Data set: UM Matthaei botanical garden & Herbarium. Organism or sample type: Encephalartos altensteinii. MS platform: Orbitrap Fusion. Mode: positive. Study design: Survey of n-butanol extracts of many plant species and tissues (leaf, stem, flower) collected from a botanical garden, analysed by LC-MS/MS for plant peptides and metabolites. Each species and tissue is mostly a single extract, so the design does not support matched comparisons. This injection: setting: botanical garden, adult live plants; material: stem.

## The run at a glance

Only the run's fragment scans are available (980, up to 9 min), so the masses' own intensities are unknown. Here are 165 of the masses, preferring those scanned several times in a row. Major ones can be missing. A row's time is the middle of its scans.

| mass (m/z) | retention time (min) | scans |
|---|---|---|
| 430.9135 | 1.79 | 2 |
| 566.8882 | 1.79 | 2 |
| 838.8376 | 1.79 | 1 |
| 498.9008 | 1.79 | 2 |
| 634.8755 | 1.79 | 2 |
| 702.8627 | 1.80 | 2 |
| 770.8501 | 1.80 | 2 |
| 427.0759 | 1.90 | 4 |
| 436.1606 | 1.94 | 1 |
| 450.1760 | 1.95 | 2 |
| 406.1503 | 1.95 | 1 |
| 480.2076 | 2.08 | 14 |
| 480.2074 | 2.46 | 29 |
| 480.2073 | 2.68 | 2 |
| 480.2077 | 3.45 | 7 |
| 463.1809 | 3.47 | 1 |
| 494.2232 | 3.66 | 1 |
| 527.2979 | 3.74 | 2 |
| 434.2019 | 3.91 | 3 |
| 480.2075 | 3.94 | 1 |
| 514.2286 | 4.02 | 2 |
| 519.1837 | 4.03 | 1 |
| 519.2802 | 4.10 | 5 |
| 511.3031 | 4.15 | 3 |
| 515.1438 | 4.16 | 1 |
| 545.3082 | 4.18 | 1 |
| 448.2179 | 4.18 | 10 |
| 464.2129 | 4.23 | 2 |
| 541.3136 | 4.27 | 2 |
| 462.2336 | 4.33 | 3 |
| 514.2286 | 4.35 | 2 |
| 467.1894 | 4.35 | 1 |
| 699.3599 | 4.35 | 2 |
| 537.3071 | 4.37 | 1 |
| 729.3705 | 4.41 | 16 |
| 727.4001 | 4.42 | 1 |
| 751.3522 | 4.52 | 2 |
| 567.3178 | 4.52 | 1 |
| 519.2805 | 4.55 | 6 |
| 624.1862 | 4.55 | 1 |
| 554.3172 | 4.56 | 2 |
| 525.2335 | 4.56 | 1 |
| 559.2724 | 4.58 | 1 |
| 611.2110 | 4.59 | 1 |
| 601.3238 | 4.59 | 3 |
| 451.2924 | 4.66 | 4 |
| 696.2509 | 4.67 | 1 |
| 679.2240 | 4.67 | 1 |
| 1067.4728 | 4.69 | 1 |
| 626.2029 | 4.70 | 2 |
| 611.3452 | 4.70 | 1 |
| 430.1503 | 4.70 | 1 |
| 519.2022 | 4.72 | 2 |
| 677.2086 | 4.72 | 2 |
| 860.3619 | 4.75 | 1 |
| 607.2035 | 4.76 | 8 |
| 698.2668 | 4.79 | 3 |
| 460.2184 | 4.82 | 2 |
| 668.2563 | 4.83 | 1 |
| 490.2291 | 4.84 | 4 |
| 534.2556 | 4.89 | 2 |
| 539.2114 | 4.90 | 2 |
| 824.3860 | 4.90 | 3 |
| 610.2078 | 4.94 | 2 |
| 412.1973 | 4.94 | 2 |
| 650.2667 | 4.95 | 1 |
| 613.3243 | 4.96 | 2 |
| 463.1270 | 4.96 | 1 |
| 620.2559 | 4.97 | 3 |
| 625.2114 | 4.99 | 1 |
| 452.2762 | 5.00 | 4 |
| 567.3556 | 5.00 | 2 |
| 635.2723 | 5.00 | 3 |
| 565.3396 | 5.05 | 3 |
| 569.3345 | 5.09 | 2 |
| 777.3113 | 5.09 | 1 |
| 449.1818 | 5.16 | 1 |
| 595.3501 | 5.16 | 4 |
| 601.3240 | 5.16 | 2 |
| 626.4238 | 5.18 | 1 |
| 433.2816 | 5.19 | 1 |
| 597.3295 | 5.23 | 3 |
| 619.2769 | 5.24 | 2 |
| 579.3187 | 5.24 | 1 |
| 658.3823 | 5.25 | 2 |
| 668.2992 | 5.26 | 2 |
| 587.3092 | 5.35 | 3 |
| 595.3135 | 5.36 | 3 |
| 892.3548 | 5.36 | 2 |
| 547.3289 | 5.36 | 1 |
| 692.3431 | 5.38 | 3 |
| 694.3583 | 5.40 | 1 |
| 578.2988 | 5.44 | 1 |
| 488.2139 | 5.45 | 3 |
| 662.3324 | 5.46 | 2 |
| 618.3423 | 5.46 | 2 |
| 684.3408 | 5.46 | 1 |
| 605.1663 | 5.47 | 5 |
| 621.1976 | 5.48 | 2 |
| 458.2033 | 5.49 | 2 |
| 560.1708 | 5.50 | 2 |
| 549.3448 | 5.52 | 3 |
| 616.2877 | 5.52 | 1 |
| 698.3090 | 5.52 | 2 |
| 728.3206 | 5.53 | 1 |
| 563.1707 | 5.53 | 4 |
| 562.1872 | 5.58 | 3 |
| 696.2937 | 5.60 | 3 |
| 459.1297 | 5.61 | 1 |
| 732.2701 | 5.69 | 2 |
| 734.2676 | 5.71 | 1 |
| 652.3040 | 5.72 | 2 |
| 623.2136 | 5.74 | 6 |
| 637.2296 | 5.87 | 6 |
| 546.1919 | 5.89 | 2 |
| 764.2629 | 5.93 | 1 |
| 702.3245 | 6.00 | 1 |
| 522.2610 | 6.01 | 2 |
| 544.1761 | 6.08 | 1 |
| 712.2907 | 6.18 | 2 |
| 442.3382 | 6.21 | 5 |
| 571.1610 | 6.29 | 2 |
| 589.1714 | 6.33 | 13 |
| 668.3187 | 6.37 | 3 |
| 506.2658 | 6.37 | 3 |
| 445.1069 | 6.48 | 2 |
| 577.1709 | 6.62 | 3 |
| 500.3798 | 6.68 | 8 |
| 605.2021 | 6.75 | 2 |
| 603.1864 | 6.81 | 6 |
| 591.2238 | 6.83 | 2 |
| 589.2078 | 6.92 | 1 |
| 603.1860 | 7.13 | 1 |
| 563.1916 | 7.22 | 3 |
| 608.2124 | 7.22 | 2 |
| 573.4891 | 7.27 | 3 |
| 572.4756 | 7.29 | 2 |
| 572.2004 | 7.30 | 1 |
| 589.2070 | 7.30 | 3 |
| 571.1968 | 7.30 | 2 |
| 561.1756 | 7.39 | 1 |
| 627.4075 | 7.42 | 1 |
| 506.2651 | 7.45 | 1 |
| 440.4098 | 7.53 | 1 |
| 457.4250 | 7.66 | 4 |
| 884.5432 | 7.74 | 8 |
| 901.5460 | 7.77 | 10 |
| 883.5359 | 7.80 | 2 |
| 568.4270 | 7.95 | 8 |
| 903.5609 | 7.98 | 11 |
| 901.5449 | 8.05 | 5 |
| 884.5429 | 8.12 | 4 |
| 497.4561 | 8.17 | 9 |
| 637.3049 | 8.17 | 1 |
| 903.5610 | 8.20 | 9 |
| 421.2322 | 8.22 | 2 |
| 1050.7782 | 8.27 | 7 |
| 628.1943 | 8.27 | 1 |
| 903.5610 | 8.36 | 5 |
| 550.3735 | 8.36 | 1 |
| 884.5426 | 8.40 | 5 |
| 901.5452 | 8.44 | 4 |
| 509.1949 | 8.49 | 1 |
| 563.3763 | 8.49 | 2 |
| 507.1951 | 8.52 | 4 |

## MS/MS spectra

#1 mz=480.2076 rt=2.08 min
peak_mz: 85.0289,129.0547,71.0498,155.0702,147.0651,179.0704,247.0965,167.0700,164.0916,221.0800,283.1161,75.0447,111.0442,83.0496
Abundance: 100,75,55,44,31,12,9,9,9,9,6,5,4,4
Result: Likely formula C20H30O12 ([M+NH4]+, ion C20H34NO12+). (p = 0.99). Likely class: Organooxygen compounds.
Annotated peaks:
m/z 247.0965 C14H15O4+
m/z 221.0800 C12H13O4+
m/z 179.0704 C10H11O3+
m/z 167.0700 C9H11O3+
m/z 164.0916 C6H14NO4+
m/z 155.0702 C8H11O3+
m/z 147.0651 C6H11O4+
m/z 129.0547 C6H9O3+
m/z 111.0442 C6H7O2+
m/z 85.0289 C4H5O2+
m/z 75.0447 C3H7O2+
m/z 71.0498 C4H7O+
Possible structures for C20H30O12 [M+NH4]+ (probability):
COc1ccc(OC2OC(COC3OC(C)C(O)C(O)C3O)C(O)C(O)C2O)cc1OC, p=11%
COc1ccc(OC2OC(CO)C(O)C(O)C2OC2OC(C)C(O)C(O)C2O)cc1OC (in silico), p=7%
COc1ccc(OC2OC(COC3OC(C)C(O)C(O)C3O)C(O)C(O)C2O)c(OC)c1 (in silico), p=3%
not listed, p=79%

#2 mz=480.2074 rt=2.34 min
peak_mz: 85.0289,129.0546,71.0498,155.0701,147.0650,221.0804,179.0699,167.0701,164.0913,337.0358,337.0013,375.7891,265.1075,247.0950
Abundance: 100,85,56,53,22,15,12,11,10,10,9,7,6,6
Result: Likely formula C20H30O12 ([M+NH4]+, ion C20H34NO12+). (p = 0.99). Likely class: Organooxygen compounds.
Annotated peaks:
m/z 221.0804 C12H13O4+
m/z 179.0699 C10H11O3+
m/z 167.0701 C9H11O3+
m/z 164.0913 C6H14NO4+
m/z 155.0701 C8H11O3+
m/z 147.0650 C6H11O4+
m/z 129.0546 C6H9O3+
m/z 85.0289 C4H5O2+
m/z 71.0498 C4H7O+
Possible structures for C20H30O12 [M+NH4]+ (probability):
COc1ccc(OC2OC(COC3OC(C)C(O)C(O)C3O)C(O)C(O)C2O)cc1OC, p=11%
COc1ccc(OC2OC(CO)C(O)C(O)C2OC2OC(C)C(O)C(O)C2O)cc1OC (in silico), p=7%
COc1ccc(OC2OC(COC3OC(C)C(O)C(O)C3O)C(O)C(O)C2O)c(OC)c1 (in silico), p=3%
not listed, p=79%

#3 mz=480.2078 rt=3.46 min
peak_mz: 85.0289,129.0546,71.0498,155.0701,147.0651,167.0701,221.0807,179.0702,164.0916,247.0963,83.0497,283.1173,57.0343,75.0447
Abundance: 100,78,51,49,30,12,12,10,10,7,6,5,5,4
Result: Likely formula C20H30O12 ([M+NH4]+, ion C20H34NO12+). (p = 0.99). Likely class: Organooxygen compounds.
Annotated peaks:
m/z 283.1173 C14H19O6+
m/z 247.0963 C14H15O4+
m/z 221.0807 C12H13O4+
m/z 179.0702 C10H11O3+
m/z 167.0701 C9H11O3+
m/z 164.0916 C6H14NO4+
m/z 155.0701 C8H11O3+
m/z 147.0651 C6H11O4+
m/z 129.0546 C6H9O3+
m/z 85.0289 C4H5O2+
m/z 83.0497 C5H7O+
m/z 75.0447 C3H7O2+
m/z 71.0498 C4H7O+
m/z 57.0343 C3H5O+
Possible structures for C20H30O12 [M+NH4]+ (probability):
COc1ccc(OC2OC(COC3OC(C)C(O)C(O)C3O)C(O)C(O)C2O)cc1OC, p=11%
COc1ccc(OC2OC(CO)C(O)C(O)C2OC2OC(C)C(O)C(O)C2O)cc1OC (in silico), p=7%
COc1ccc(OC2OC(COC3OC(C)C(O)C(O)C3O)C(O)C(O)C2O)c(OC)c1 (in silico), p=3%
not listed, p=79%

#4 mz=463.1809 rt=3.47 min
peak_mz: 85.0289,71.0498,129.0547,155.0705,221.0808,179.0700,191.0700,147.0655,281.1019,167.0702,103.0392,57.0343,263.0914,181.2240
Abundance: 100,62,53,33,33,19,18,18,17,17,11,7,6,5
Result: Elutes with scan 3, and together they fit one molecule, C20H30O12, as [M+NH4]+ there and [M+H]+ here. [M+H]+ of C20H30O12; probably Forsythoside E, CC1OC(OCC2OC(OCCc3ccc(O)c(O)c3)C(O)C(O)C2O)C(O)C(O)C1O or a near isomer. (p = 0.81). Likely class: Organooxygen compounds.
Annotated peaks:
m/z 281.1019 C14H17O6+
m/z 221.0808 C12H13O4+
m/z 191.0700 C11H11O3+
m/z 179.0700 C10H11O3+
m/z 167.0702 C9H11O3+
m/z 155.0705 C8H11O3+
m/z 147.0655 C6H11O4+
m/z 129.0547 C6H9O3+
m/z 103.0392 C4H7O3+
m/z 85.0289 C4H5O2+
m/z 71.0498 C4H7O+
m/z 57.0343 C3H5O+

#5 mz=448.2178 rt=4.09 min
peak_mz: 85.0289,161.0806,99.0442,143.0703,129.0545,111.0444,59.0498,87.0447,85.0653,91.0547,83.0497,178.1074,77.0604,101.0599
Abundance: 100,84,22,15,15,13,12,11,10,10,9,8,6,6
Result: Likely formula C20H30O10 ([M+NH4]+, ion C20H34NO10+). (p = 0.99). Likely class: Organooxygen compounds.
Annotated peaks:
m/z 178.1074 C7H16NO4+
m/z 161.0806 C7H13O4+
m/z 143.0703 C7H11O3+
m/z 129.0545 C6H9O3+
m/z 111.0444 C6H7O2+
m/z 101.0599 C5H9O2+
m/z 99.0442 C5H7O2+
m/z 91.0547 C7H7+
m/z 87.0447 C4H7O2+
m/z 85.0653 C5H9O+
m/z 85.0289 C4H5O2+
m/z 83.0497 C5H7O+
m/z 77.0604 C3H9O2+
m/z 59.0498 C3H7O+

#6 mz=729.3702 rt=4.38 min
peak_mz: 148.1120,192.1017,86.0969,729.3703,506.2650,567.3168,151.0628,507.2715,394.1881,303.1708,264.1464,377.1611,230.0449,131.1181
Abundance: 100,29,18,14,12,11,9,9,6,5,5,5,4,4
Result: Likely formula C37H52N4O11 ([M+H]+, ion C37H53N4O11+). (p = 0.81). Likely class: Carboxylic acids and derivatives.
Annotated peaks:
m/z 729.3703 precursor
m/z 507.2715 C26H39N2O8+
m/z 506.2650 C29H36N3O5+
m/z 394.1881 C20H28NO7+
m/z 303.1708 C17H23N2O3+
m/z 230.0449 C12H8NO4+
m/z 192.1017 C11H14NO2+
m/z 148.1120 C10H14N+
m/z 131.1181 C6H15N2O+
m/z 86.0969 C5H12N+

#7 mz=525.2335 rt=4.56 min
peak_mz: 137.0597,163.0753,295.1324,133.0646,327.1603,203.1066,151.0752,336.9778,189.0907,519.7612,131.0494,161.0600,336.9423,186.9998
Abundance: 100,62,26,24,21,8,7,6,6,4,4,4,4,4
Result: [M+H]+ of C26H36O11; a weak lead is Secoisolariciresinol monoglucoside, COc1cc(CC(CO)C(COC2OC(CO)C(O)C(O)C2O)Cc2ccc(O)c(OC)c2)ccc1O or something close to it. (p = 0.50). Likely class: Lignan glycosides.
Annotated peaks:
m/z 327.1603 C20H23O4+
m/z 203.1066 C13H15O2+
m/z 189.0907 C12H13O2+
m/z 163.0753 C10H11O2+
m/z 161.0600 C10H9O2+
m/z 151.0752 C9H11O2+
m/z 137.0597 C8H9O2+
m/z 133.0646 C9H9O+
m/z 131.0494 C9H7O+
Possible structures for C26H36O11 [M+H]+ (probability):
Secoisolariciresinol monoglucoside, COc1cc(CC(CO)C(COC2OC(CO)C(O)C(O)C2O)Cc2ccc(O)c(OC)c2)ccc1O, p=27%
not listed, p=73%

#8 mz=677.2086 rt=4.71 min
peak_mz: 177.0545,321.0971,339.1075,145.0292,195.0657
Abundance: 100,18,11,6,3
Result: helonioside A, COc1cc(C=CC(=O)OCC2OC(CO)(OC3OC(CO)C(O)C(O)C3O)C(OC(=O)C=Cc3ccc(O)c(OC)c3)C2O)ccc1O or a close isomer (C32H38O17, [M+H-H2O]+). (p = 0.94). Likely class: Cinnamic acids and derivatives.
Annotated peaks:
m/z 339.1075 C16H19O8+
m/z 321.0971 C16H17O7+
m/z 177.0545 C10H9O3+
m/z 145.0292 C9H5O2+

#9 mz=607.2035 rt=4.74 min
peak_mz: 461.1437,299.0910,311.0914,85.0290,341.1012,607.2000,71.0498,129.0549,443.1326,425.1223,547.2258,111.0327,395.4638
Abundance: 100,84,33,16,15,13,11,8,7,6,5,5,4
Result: [M+H]+ of C29H34O14; probably embinin, COc1ccc(-c2cc(=O)c3c(O)c(C4OC(CO)C(O)C(O)C4OC4OC(C)C(O)C(O)C4O)c(OC)cc3o2)cc1 or a near isomer. (p = 0.80).
Annotated peaks:
m/z 607.2000 precursor
m/z 461.1437 C23H25O10+
m/z 443.1326 C23H23O9+
m/z 425.1223 C23H21O8+
m/z 341.1012 C19H17O6+
m/z 311.0914 C18H15O5+
m/z 299.0910 C17H15O5+
m/z 129.0549 C6H9O3+
m/z 85.0290 C4H5O2+
m/z 71.0498 C4H7O+

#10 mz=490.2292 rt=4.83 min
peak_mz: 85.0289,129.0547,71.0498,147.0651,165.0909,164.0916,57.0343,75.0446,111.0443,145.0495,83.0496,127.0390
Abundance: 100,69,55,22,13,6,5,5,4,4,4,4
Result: [M+NH4]+ of C22H32O11; a weak lead is Eugenol rutinoside, C=CCc1ccc(OC2OC(COC3OC(C)C(O)C(O)C3O)C(O)C(O)C2O)c(OC)c1 or something close to it. (p = 0.52).
Annotated peaks:
m/z 165.0909 C10H13O2+
m/z 164.0916 C6H14NO4+
m/z 147.0651 C6H11O4+
m/z 145.0495 C6H9O4+
m/z 129.0547 C6H9O3+
m/z 111.0443 C6H7O2+
m/z 85.0289 C4H5O2+
m/z 75.0446 C3H7O2+
m/z 71.0498 C4H7O+
m/z 57.0343 C3H5O+
Possible structures for C22H32O11 [M+NH4]+ (probability):
Eugenol rutinoside, C=CCc1ccc(OC2OC(COC3OC(C)C(O)C(O)C3O)C(O)C(O)C2O)c(OC)c1, p=35%
not listed, p=65%

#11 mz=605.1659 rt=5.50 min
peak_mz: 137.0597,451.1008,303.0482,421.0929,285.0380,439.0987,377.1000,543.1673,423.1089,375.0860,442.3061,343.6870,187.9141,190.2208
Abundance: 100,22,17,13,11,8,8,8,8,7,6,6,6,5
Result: Likely formula C32H28O12 ([M+H]+, ion C32H29O12+). A better scan would help confirm this. (p = 0.78).
Annotated peaks:
m/z 543.1673 C31H27O9+ (CH2O3 lost)
m/z 451.1008 C24H19O9+
m/z 423.1089 C23H19O8+
m/z 421.0929 C23H17O8+
m/z 375.0860 C22H15O6+
m/z 137.0597 C8H9O2+

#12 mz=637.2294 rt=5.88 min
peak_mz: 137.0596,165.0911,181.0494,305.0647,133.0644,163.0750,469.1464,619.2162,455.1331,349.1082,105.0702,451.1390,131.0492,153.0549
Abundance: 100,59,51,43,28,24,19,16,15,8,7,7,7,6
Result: Likely formula C32H38O12 ([M+Na]+, ion C32H38NaO12+). A better scan would help confirm this. (p = 0.71).
Annotated peaks:
m/z 619.2162 C32H36NaO11+ (H2O lost)
m/z 469.1464 C23H26NaO9+
m/z 349.1082 C21H17O5+
m/z 181.0494 C9H9O4+
m/z 165.0911 C10H13O2+
m/z 163.0750 C10H11O2+
m/z 153.0549 C8H9O3+
m/z 137.0596 C8H9O2+
m/z 133.0644 C9H9O+
m/z 131.0492 C9H7O+
m/z 105.0702 C8H9+
Possible structures for C32H38O12 [M+Na]+ (probability):
buddlenol C, COc1cc(C(O)C(CO)Oc2c(OC)cc(C3OCC4C(c5cc(OC)c(O)c(OC)c5)OCC34)cc2OC)ccc1O, p=17%
COc1cc(C2OCC3C(c4cc(OC)c(OC(CO)C(O)c5cccc(O)c5OC)c(OC)c4)OCC23)cc(OC)c1O, p=4%
not listed, p=79%

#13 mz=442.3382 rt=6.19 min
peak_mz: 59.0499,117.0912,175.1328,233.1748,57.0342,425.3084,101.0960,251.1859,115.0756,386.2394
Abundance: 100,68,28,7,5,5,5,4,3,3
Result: Likely PPG (7), CC(O)COC(C)COC(C)COC(C)COC(C)COC(C)COC(C)CO (C21H44O8, [M+NH4]+). (p = 0.86). Likely class: Organooxygen compounds.
Annotated peaks:
m/z 251.1859 C12H27O5+
m/z 233.1748 C12H25O4+
m/z 175.1328 C9H19O3+
m/z 117.0912 C6H13O2+
m/z 101.0960 C6H13O+
m/z 59.0499 C3H7O+
m/z 57.0342 C3H5O+
Possible structures for C21H44O8 [M+NH4]+ (probability):
PPG (7), CC(O)COC(C)COC(C)COC(C)COC(C)COC(C)COC(C)CO, p=86%
CC(O)COCC(C)OCC(C)OCC(C)OCC(C)OCC(C)OCC(C)O, p=3%
not listed, p=11%

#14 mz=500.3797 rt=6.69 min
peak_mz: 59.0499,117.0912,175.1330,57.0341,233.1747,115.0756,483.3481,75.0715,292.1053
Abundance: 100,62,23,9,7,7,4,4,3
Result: Likely PPG (8), CC(O)COC(C)COC(C)COC(C)COC(C)COC(C)COC(C)COC(C)CO (C24H50O9, [M+NH4]+). (p = 0.72). Likely class: Organooxygen compounds.
Annotated peaks:
m/z 233.1747 C12H25O4+
m/z 175.1330 C9H19O3+
m/z 117.0912 C6H13O2+
m/z 115.0756 C6H11O2+
m/z 59.0499 C3H7O+
m/z 57.0341 C3H5O+
Possible structures for C24H50O9 [M+NH4]+ (probability):
PPG (8), CC(O)COC(C)COC(C)COC(C)COC(C)COC(C)COC(C)COC(C)CO, p=72%
CC(O)COC(C)COC(C)COC(C)COCC(C)OCC(C)OCC(C)OCC(C)O, p=6%
not listed, p=22%

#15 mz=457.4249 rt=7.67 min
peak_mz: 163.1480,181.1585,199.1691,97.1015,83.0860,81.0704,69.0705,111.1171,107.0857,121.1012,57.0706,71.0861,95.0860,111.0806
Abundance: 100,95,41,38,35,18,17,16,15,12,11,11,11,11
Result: Likely formula C28H56O4 ([M+H]+, ion C28H57O4+). (p = 0.78).
Annotated peaks:
m/z 199.1691 C12H23O2+
m/z 181.1585 C12H21O+
m/z 163.1480 C12H19+
m/z 121.1012 C9H13+
m/z 111.1171 C8H15+
m/z 111.0806 C7H11O+
m/z 107.0857 C8H11+
m/z 97.1015 C7H13+
m/z 95.0860 C7H11+
m/z 83.0860 C6H11+
m/z 81.0704 C6H9+
m/z 71.0861 C5H11+
m/z 69.0705 C5H9+
m/z 57.0706 C4H9+

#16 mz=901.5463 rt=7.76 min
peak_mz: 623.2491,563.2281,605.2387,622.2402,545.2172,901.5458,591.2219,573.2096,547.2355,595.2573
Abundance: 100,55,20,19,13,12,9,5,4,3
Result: [M+H]+ of C55H72N4O7; a weak lead is C=CC1=C(C)C2=NC1=CC1=NC(=C(CC)C1=CO)C=c1[nH]c3c(c1C)C(=O)C(O)(C(=O)OC)C=3C1=NC(=C2)C(C)C1CCC(=O)OCC=C(C)CCCC(C)CCCC(C)CCCC(C)C or something close to it. (p = 0.51).
Annotated peaks:
m/z 901.5458 precursor
m/z 623.2491 C35H35N4O7+
m/z 622.2402 C35H34N4O7+•
m/z 605.2387 C35H33N4O6+
m/z 591.2219 C34H31N4O6+
m/z 563.2281 C33H31N4O5+
m/z 547.2355 C33H31N4O4+
m/z 545.2172 C33H29N4O4+

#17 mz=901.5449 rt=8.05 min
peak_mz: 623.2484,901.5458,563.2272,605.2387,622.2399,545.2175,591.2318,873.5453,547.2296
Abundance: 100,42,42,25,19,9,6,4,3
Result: [M+H]+ of C55H72N4O7; a weak lead is C=CC1=C(C)C2=NC1=CC1=NC(=C(CC)C1=CO)C=c1[nH]c3c(c1C)C(=O)C(O)(C(=O)OC)C=3C1=NC(=C2)C(C)C1CCC(=O)OCC=C(C)CCCC(C)CCCC(C)CCCC(C)C or something close to it. (p = 0.51).
Annotated peaks:
m/z 901.5458 precursor
m/z 623.2484 C35H35N4O7+
m/z 622.2399 C35H34N4O7+•
m/z 605.2387 C35H33N4O6+
m/z 563.2272 C33H31N4O5+
m/z 545.2175 C33H29N4O4+

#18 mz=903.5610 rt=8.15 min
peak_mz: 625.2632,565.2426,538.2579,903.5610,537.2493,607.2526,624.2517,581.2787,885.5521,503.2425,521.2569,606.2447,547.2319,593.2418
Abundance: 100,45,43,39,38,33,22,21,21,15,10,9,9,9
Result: [M+H]+ of C55H74N4O7; a weak lead is C=Cc1c(C)c2cc3nc(c4c5nc(cc6[nH]c(cc1[nH]2)c(C)c6CC)C(C)=C5C(=O)OC4(O)C(=O)OC)C(CCC(=O)OCC=C(C)CCCC(C)CCCC(C)CCCC(C)C)C3C or something close to it. (p = 0.62). Likely class: Tetrapyrroles and derivatives.
Annotated peaks:
m/z 903.5610 precursor
m/z 885.5521 C55H73N4O6+ (H2O lost)
m/z 625.2632 C35H37N4O7+
m/z 607.2526 C35H35N4O6+
m/z 593.2418 C34H33N4O6+
m/z 581.2787 C34H37N4O5+
m/z 565.2426 C33H33N4O5+
m/z 537.2493 C32H33N4O4+
m/z 521.2569 C32H33N4O3+

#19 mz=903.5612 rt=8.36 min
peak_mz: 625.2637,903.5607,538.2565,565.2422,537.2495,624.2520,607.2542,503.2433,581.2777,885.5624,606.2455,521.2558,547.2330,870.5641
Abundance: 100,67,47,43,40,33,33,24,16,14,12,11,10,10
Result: [M+H]+ of C55H74N4O7; a weak lead is C=Cc1c(C)c2cc3nc(c4c5nc(cc6[nH]c(cc1[nH]2)c(C)c6CC)C(C)=C5C(=O)OC4(O)C(=O)OC)C(CCC(=O)OCC=C(C)CCCC(C)CCCC(C)CCCC(C)C)C3C or something close to it. (p = 0.62). Likely class: Tetrapyrroles and derivatives.
Annotated peaks:
m/z 903.5607 precursor
m/z 625.2637 C35H37N4O7+
m/z 607.2542 C35H35N4O6+
m/z 606.2455 C35H34N4O6+•
m/z 581.2777 C34H37N4O5+
m/z 565.2422 C33H33N4O5+
m/z 547.2330 C33H31N4O4+
m/z 538.2565 C29H36N3O7+
m/z 537.2495 C32H33N4O4+

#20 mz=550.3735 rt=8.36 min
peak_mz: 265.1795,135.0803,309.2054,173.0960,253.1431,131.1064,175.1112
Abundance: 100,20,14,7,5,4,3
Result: Tentatively CCCCOCCOCC(O)COc1ccc(C(C)(C)c2ccc(OCC(O)COCCCC)cc2)cc1 (C31H48O7, [M+NH4]+). (p = 0.65). Likely class: Benzene and substituted derivatives.
Annotated peaks:
m/z 309.2054 C18H29O4+
m/z 265.1795 C16H25O3+
m/z 253.1431 C14H21O4+
m/z 173.0960 C12H13O+
m/z 135.0803 C9H11O+
Possible structures for C31H48O7 [M+NH4]+ (probability):
CCCCOCCOCC(O)COc1ccc(C(C)(C)c2ccc(OCC(O)COCCCC)cc2)cc1, p=65%
CC(C)COCCOCC(O)COc1ccc(C(C)(C)c2ccc(OCC(O)COCC(C)C)cc2)cc1 (in silico), p=3%
not listed, p=32%

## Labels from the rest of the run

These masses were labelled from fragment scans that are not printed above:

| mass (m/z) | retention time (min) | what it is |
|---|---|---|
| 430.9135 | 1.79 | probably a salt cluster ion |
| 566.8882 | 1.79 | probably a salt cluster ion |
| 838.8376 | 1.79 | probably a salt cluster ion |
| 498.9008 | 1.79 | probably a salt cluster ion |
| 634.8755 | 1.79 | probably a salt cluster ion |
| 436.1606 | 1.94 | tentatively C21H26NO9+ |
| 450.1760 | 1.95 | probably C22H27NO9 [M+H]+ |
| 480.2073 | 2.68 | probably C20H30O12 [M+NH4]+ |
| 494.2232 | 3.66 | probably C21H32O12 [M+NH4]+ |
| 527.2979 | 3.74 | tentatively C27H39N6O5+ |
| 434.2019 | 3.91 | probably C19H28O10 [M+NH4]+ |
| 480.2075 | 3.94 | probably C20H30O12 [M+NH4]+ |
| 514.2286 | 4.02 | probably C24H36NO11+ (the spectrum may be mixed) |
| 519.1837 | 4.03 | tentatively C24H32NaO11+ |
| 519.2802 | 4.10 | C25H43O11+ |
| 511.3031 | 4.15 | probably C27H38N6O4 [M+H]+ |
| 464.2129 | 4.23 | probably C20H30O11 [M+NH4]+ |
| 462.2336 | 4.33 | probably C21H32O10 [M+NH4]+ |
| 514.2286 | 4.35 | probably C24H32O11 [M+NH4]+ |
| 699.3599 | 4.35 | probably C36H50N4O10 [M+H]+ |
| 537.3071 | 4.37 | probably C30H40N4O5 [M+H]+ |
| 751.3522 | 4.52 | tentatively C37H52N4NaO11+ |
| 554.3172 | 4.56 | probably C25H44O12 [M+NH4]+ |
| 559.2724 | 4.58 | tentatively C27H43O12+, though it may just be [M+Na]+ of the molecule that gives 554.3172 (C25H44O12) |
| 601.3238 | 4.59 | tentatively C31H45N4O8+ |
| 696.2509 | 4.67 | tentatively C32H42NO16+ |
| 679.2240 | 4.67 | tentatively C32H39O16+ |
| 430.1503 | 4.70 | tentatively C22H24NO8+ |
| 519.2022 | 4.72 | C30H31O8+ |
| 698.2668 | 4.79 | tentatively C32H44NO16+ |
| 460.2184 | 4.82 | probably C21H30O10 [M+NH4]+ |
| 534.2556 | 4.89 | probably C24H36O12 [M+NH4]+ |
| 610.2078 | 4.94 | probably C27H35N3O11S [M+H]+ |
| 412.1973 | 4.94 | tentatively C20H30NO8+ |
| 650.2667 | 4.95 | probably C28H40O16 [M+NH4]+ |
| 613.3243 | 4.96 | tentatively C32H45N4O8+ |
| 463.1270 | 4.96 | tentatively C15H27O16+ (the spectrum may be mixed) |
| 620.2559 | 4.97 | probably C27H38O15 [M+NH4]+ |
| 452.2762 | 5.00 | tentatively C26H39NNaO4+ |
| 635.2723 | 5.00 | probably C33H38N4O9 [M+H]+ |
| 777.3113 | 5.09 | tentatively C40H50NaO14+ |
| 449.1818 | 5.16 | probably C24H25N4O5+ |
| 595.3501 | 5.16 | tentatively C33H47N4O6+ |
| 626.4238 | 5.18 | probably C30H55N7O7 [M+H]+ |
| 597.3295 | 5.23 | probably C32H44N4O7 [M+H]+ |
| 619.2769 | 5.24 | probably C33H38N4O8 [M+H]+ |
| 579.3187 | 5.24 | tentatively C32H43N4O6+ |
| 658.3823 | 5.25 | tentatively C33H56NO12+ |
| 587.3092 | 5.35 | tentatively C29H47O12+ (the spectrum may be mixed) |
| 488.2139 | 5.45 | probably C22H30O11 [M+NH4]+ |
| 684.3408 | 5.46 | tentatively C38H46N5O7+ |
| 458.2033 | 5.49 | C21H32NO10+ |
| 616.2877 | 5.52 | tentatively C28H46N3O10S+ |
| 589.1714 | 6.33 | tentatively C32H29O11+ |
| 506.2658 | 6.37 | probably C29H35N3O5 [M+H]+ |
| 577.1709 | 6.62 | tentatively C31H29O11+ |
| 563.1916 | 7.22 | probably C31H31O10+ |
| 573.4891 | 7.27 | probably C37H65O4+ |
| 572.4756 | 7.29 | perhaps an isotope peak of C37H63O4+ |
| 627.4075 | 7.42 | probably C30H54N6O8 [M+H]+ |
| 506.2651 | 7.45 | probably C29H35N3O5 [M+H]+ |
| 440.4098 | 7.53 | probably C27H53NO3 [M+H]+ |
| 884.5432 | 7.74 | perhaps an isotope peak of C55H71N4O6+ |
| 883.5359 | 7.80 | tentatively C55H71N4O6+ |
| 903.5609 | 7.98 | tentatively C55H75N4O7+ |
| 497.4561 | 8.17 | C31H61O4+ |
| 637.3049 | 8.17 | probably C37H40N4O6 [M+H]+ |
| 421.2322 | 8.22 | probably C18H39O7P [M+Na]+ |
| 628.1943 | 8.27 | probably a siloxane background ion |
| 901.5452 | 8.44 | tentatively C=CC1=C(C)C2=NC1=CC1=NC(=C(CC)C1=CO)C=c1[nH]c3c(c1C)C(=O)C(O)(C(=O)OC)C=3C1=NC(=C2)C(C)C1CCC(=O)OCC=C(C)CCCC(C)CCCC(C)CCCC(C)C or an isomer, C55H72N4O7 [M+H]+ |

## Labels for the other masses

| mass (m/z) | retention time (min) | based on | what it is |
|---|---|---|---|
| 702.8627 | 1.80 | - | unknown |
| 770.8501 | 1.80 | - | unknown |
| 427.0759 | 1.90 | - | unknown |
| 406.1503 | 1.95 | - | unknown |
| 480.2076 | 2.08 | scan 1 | probably C20H30O12 [M+NH4]+ |
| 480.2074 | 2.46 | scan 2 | probably C20H30O12 [M+NH4]+ |
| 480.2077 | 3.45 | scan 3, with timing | probably [M+NH4]+ of the molecule that gives 463.1809 (likely Forsythoside E or an isomer) |
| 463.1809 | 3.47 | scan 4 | likely Forsythoside E or an isomer, C20H30O12 [M+H]+ |
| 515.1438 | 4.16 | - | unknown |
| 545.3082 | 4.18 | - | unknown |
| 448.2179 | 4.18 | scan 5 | probably C20H30O10 [M+NH4]+ |
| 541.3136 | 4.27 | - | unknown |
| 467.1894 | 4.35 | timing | probably [M+Na]+ of the molecule that gives 462.2336 (C21H32O10) |
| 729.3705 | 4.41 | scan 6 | probably C37H52N4O11 [M+H]+ |
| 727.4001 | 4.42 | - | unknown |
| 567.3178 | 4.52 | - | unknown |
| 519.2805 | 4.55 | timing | probably [M+H-H2O]+ of the molecule that gives 554.3172 (C25H44O12) |
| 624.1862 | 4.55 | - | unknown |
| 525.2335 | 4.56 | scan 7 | tentatively Secoisolariciresinol monoglucoside or an isomer, C26H36O11 [M+H]+ |
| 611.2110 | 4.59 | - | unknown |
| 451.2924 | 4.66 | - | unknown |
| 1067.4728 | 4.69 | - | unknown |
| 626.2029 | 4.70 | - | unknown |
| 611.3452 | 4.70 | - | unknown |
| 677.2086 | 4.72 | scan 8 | helonioside A or an isomer, C32H38O17 [M+H-H2O]+ |
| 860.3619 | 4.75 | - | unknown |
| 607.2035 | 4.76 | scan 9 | likely embinin or an isomer, C29H34O14 [M+H]+ |
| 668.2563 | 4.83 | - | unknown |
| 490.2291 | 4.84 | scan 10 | tentatively Eugenol rutinoside or an isomer, C22H32O11 [M+NH4]+ |
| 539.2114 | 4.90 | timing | probably [M+Na]+ of the molecule that gives 534.2556 (C24H36O12) |
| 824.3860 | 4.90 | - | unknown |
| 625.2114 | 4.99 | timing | probably [M+Na]+ of the molecule that gives 620.2559 (C27H38O15) |
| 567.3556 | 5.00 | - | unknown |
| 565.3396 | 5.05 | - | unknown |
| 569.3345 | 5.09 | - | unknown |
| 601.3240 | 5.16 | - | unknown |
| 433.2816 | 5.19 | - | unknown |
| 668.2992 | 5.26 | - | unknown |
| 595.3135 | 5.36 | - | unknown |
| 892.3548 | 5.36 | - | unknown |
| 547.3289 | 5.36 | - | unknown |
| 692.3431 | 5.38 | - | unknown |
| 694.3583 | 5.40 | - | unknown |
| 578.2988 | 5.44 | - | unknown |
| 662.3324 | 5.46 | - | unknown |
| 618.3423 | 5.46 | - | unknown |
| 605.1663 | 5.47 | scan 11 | probably C32H28O12 [M+H]+ |
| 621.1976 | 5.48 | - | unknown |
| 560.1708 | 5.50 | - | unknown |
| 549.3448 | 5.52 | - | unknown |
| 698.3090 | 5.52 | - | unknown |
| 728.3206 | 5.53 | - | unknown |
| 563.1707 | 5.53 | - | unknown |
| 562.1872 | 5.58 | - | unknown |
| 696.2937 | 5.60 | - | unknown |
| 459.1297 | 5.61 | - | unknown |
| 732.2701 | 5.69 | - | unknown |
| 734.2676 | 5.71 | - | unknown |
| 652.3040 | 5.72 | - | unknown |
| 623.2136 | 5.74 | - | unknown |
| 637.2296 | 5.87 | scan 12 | probably C32H38O12 [M+Na]+ |
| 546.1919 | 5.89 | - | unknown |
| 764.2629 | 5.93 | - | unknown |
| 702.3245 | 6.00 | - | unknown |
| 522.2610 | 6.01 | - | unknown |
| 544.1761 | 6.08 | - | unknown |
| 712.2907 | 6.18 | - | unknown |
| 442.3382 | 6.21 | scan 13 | likely PPG (7), C21H44O8 [M+NH4]+, usually a lab contaminant |
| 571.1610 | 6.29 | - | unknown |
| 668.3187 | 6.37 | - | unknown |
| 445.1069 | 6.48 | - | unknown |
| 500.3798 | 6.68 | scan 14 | likely PPG (8), C24H50O9 [M+NH4]+, usually a lab contaminant |
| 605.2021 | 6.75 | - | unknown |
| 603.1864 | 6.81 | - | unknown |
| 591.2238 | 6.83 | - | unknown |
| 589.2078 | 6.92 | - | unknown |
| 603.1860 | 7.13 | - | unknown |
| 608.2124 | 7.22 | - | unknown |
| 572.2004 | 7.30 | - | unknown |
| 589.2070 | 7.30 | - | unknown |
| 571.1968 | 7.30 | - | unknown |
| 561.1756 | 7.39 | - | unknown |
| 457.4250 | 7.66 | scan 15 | probably C28H56O4 [M+H]+ |
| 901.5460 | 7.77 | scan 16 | tentatively C=CC1=C(C)C2=NC1=CC1=NC(=C(CC)C1=CO)C=c1[nH]c3c(c1C)C(=O)C(O)(C(=O)OC)C=3C1=NC(=C2)C(C)C1CCC(=O)OCC=C(C)CCCC(C)CCCC(C)CCCC(C)C or an isomer, C55H72N4O7 [M+H]+ |
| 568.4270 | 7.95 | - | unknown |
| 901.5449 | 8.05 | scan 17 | tentatively C=CC1=C(C)C2=NC1=CC1=NC(=C(CC)C1=CO)C=c1[nH]c3c(c1C)C(=O)C(O)(C(=O)OC)C=3C1=NC(=C2)C(C)C1CCC(=O)OCC=C(C)CCCC(C)CCCC(C)CCCC(C)C or an isomer, C55H72N4O7 [M+H]+ |
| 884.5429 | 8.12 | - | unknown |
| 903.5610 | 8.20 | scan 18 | tentatively C=Cc1c(C)c2cc3nc(c4c5nc(cc6[nH]c(cc1[nH]2)c(C)c6CC)C(C)=C5C(=O)OC4(O)C(=O)OC)C(CCC(=O)OCC=C(C)CCCC(C)CCCC(C)CCCC(C)C)C3C or an isomer, C55H74N4O7 [M+H]+ |
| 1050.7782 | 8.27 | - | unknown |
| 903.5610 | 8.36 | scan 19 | tentatively C=Cc1c(C)c2cc3nc(c4c5nc(cc6[nH]c(cc1[nH]2)c(C)c6CC)C(C)=C5C(=O)OC4(O)C(=O)OC)C(CCC(=O)OCC=C(C)CCCC(C)CCCC(C)CCCC(C)C)C3C or an isomer, C55H74N4O7 [M+H]+ |
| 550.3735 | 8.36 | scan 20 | tentatively CCCCOCCOCC(O)COc1ccc(C(C)(C)c2ccc(OCC(O)COCCCC)cc2)cc1, C31H48O7 [M+NH4]+, usually a lab contaminant |
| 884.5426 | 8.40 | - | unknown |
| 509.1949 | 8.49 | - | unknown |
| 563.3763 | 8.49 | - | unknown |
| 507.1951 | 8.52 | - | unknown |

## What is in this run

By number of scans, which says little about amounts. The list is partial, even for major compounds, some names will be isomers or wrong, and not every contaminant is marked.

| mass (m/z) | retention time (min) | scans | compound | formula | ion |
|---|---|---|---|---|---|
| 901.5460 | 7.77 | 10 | tentatively C=CC1=C(C)C2=NC1=CC1=NC(=C(CC)C1=CO)C=c1[nH]c3c(c1C)C(=O)C(O)(C(=O)OC)C=3C1=NC(=C2)C(C)C1CCC(=O)OCC=C(C)CCCC(C)CCCC(C)CCCC(C)C or an isomer | C55H72N4O7 | [M+H]+ |
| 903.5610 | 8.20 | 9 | tentatively C=Cc1c(C)c2cc3nc(c4c5nc(cc6[nH]c(cc1[nH]2)c(C)c6CC)C(C)=C5C(=O)OC4(O)C(=O)OC)C(CCC(=O)OCC=C(C)CCCC(C)CCCC(C)CCCC(C)C)C3C or an isomer | C55H74N4O7 | [M+H]+ |
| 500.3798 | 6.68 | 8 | likely PPG (8), usually a lab contaminant | C24H50O9 | [M+NH4]+ |
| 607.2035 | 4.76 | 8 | likely embinin or an isomer | C29H34O14 | [M+H]+ |
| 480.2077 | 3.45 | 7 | likely Forsythoside E or an isomer | C20H30O12 | probably [M+NH4]+ |
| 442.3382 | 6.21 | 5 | likely PPG (7), usually a lab contaminant | C21H44O8 | [M+NH4]+ |
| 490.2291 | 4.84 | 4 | tentatively Eugenol rutinoside or an isomer | C22H32O11 | [M+NH4]+ |
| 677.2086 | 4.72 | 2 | helonioside A or an isomer | C32H38O17 | [M+H-H2O]+ |
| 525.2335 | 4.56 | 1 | tentatively Secoisolariciresinol monoglucoside or an isomer | C26H36O11 | [M+H]+ |
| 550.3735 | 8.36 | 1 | tentatively CCCCOCCOCC(O)COc1ccc(C(C)(C)c2ccc(OCC(O)COCCCC)cc2)cc1, usually a lab contaminant | C31H48O7 | [M+NH4]+ |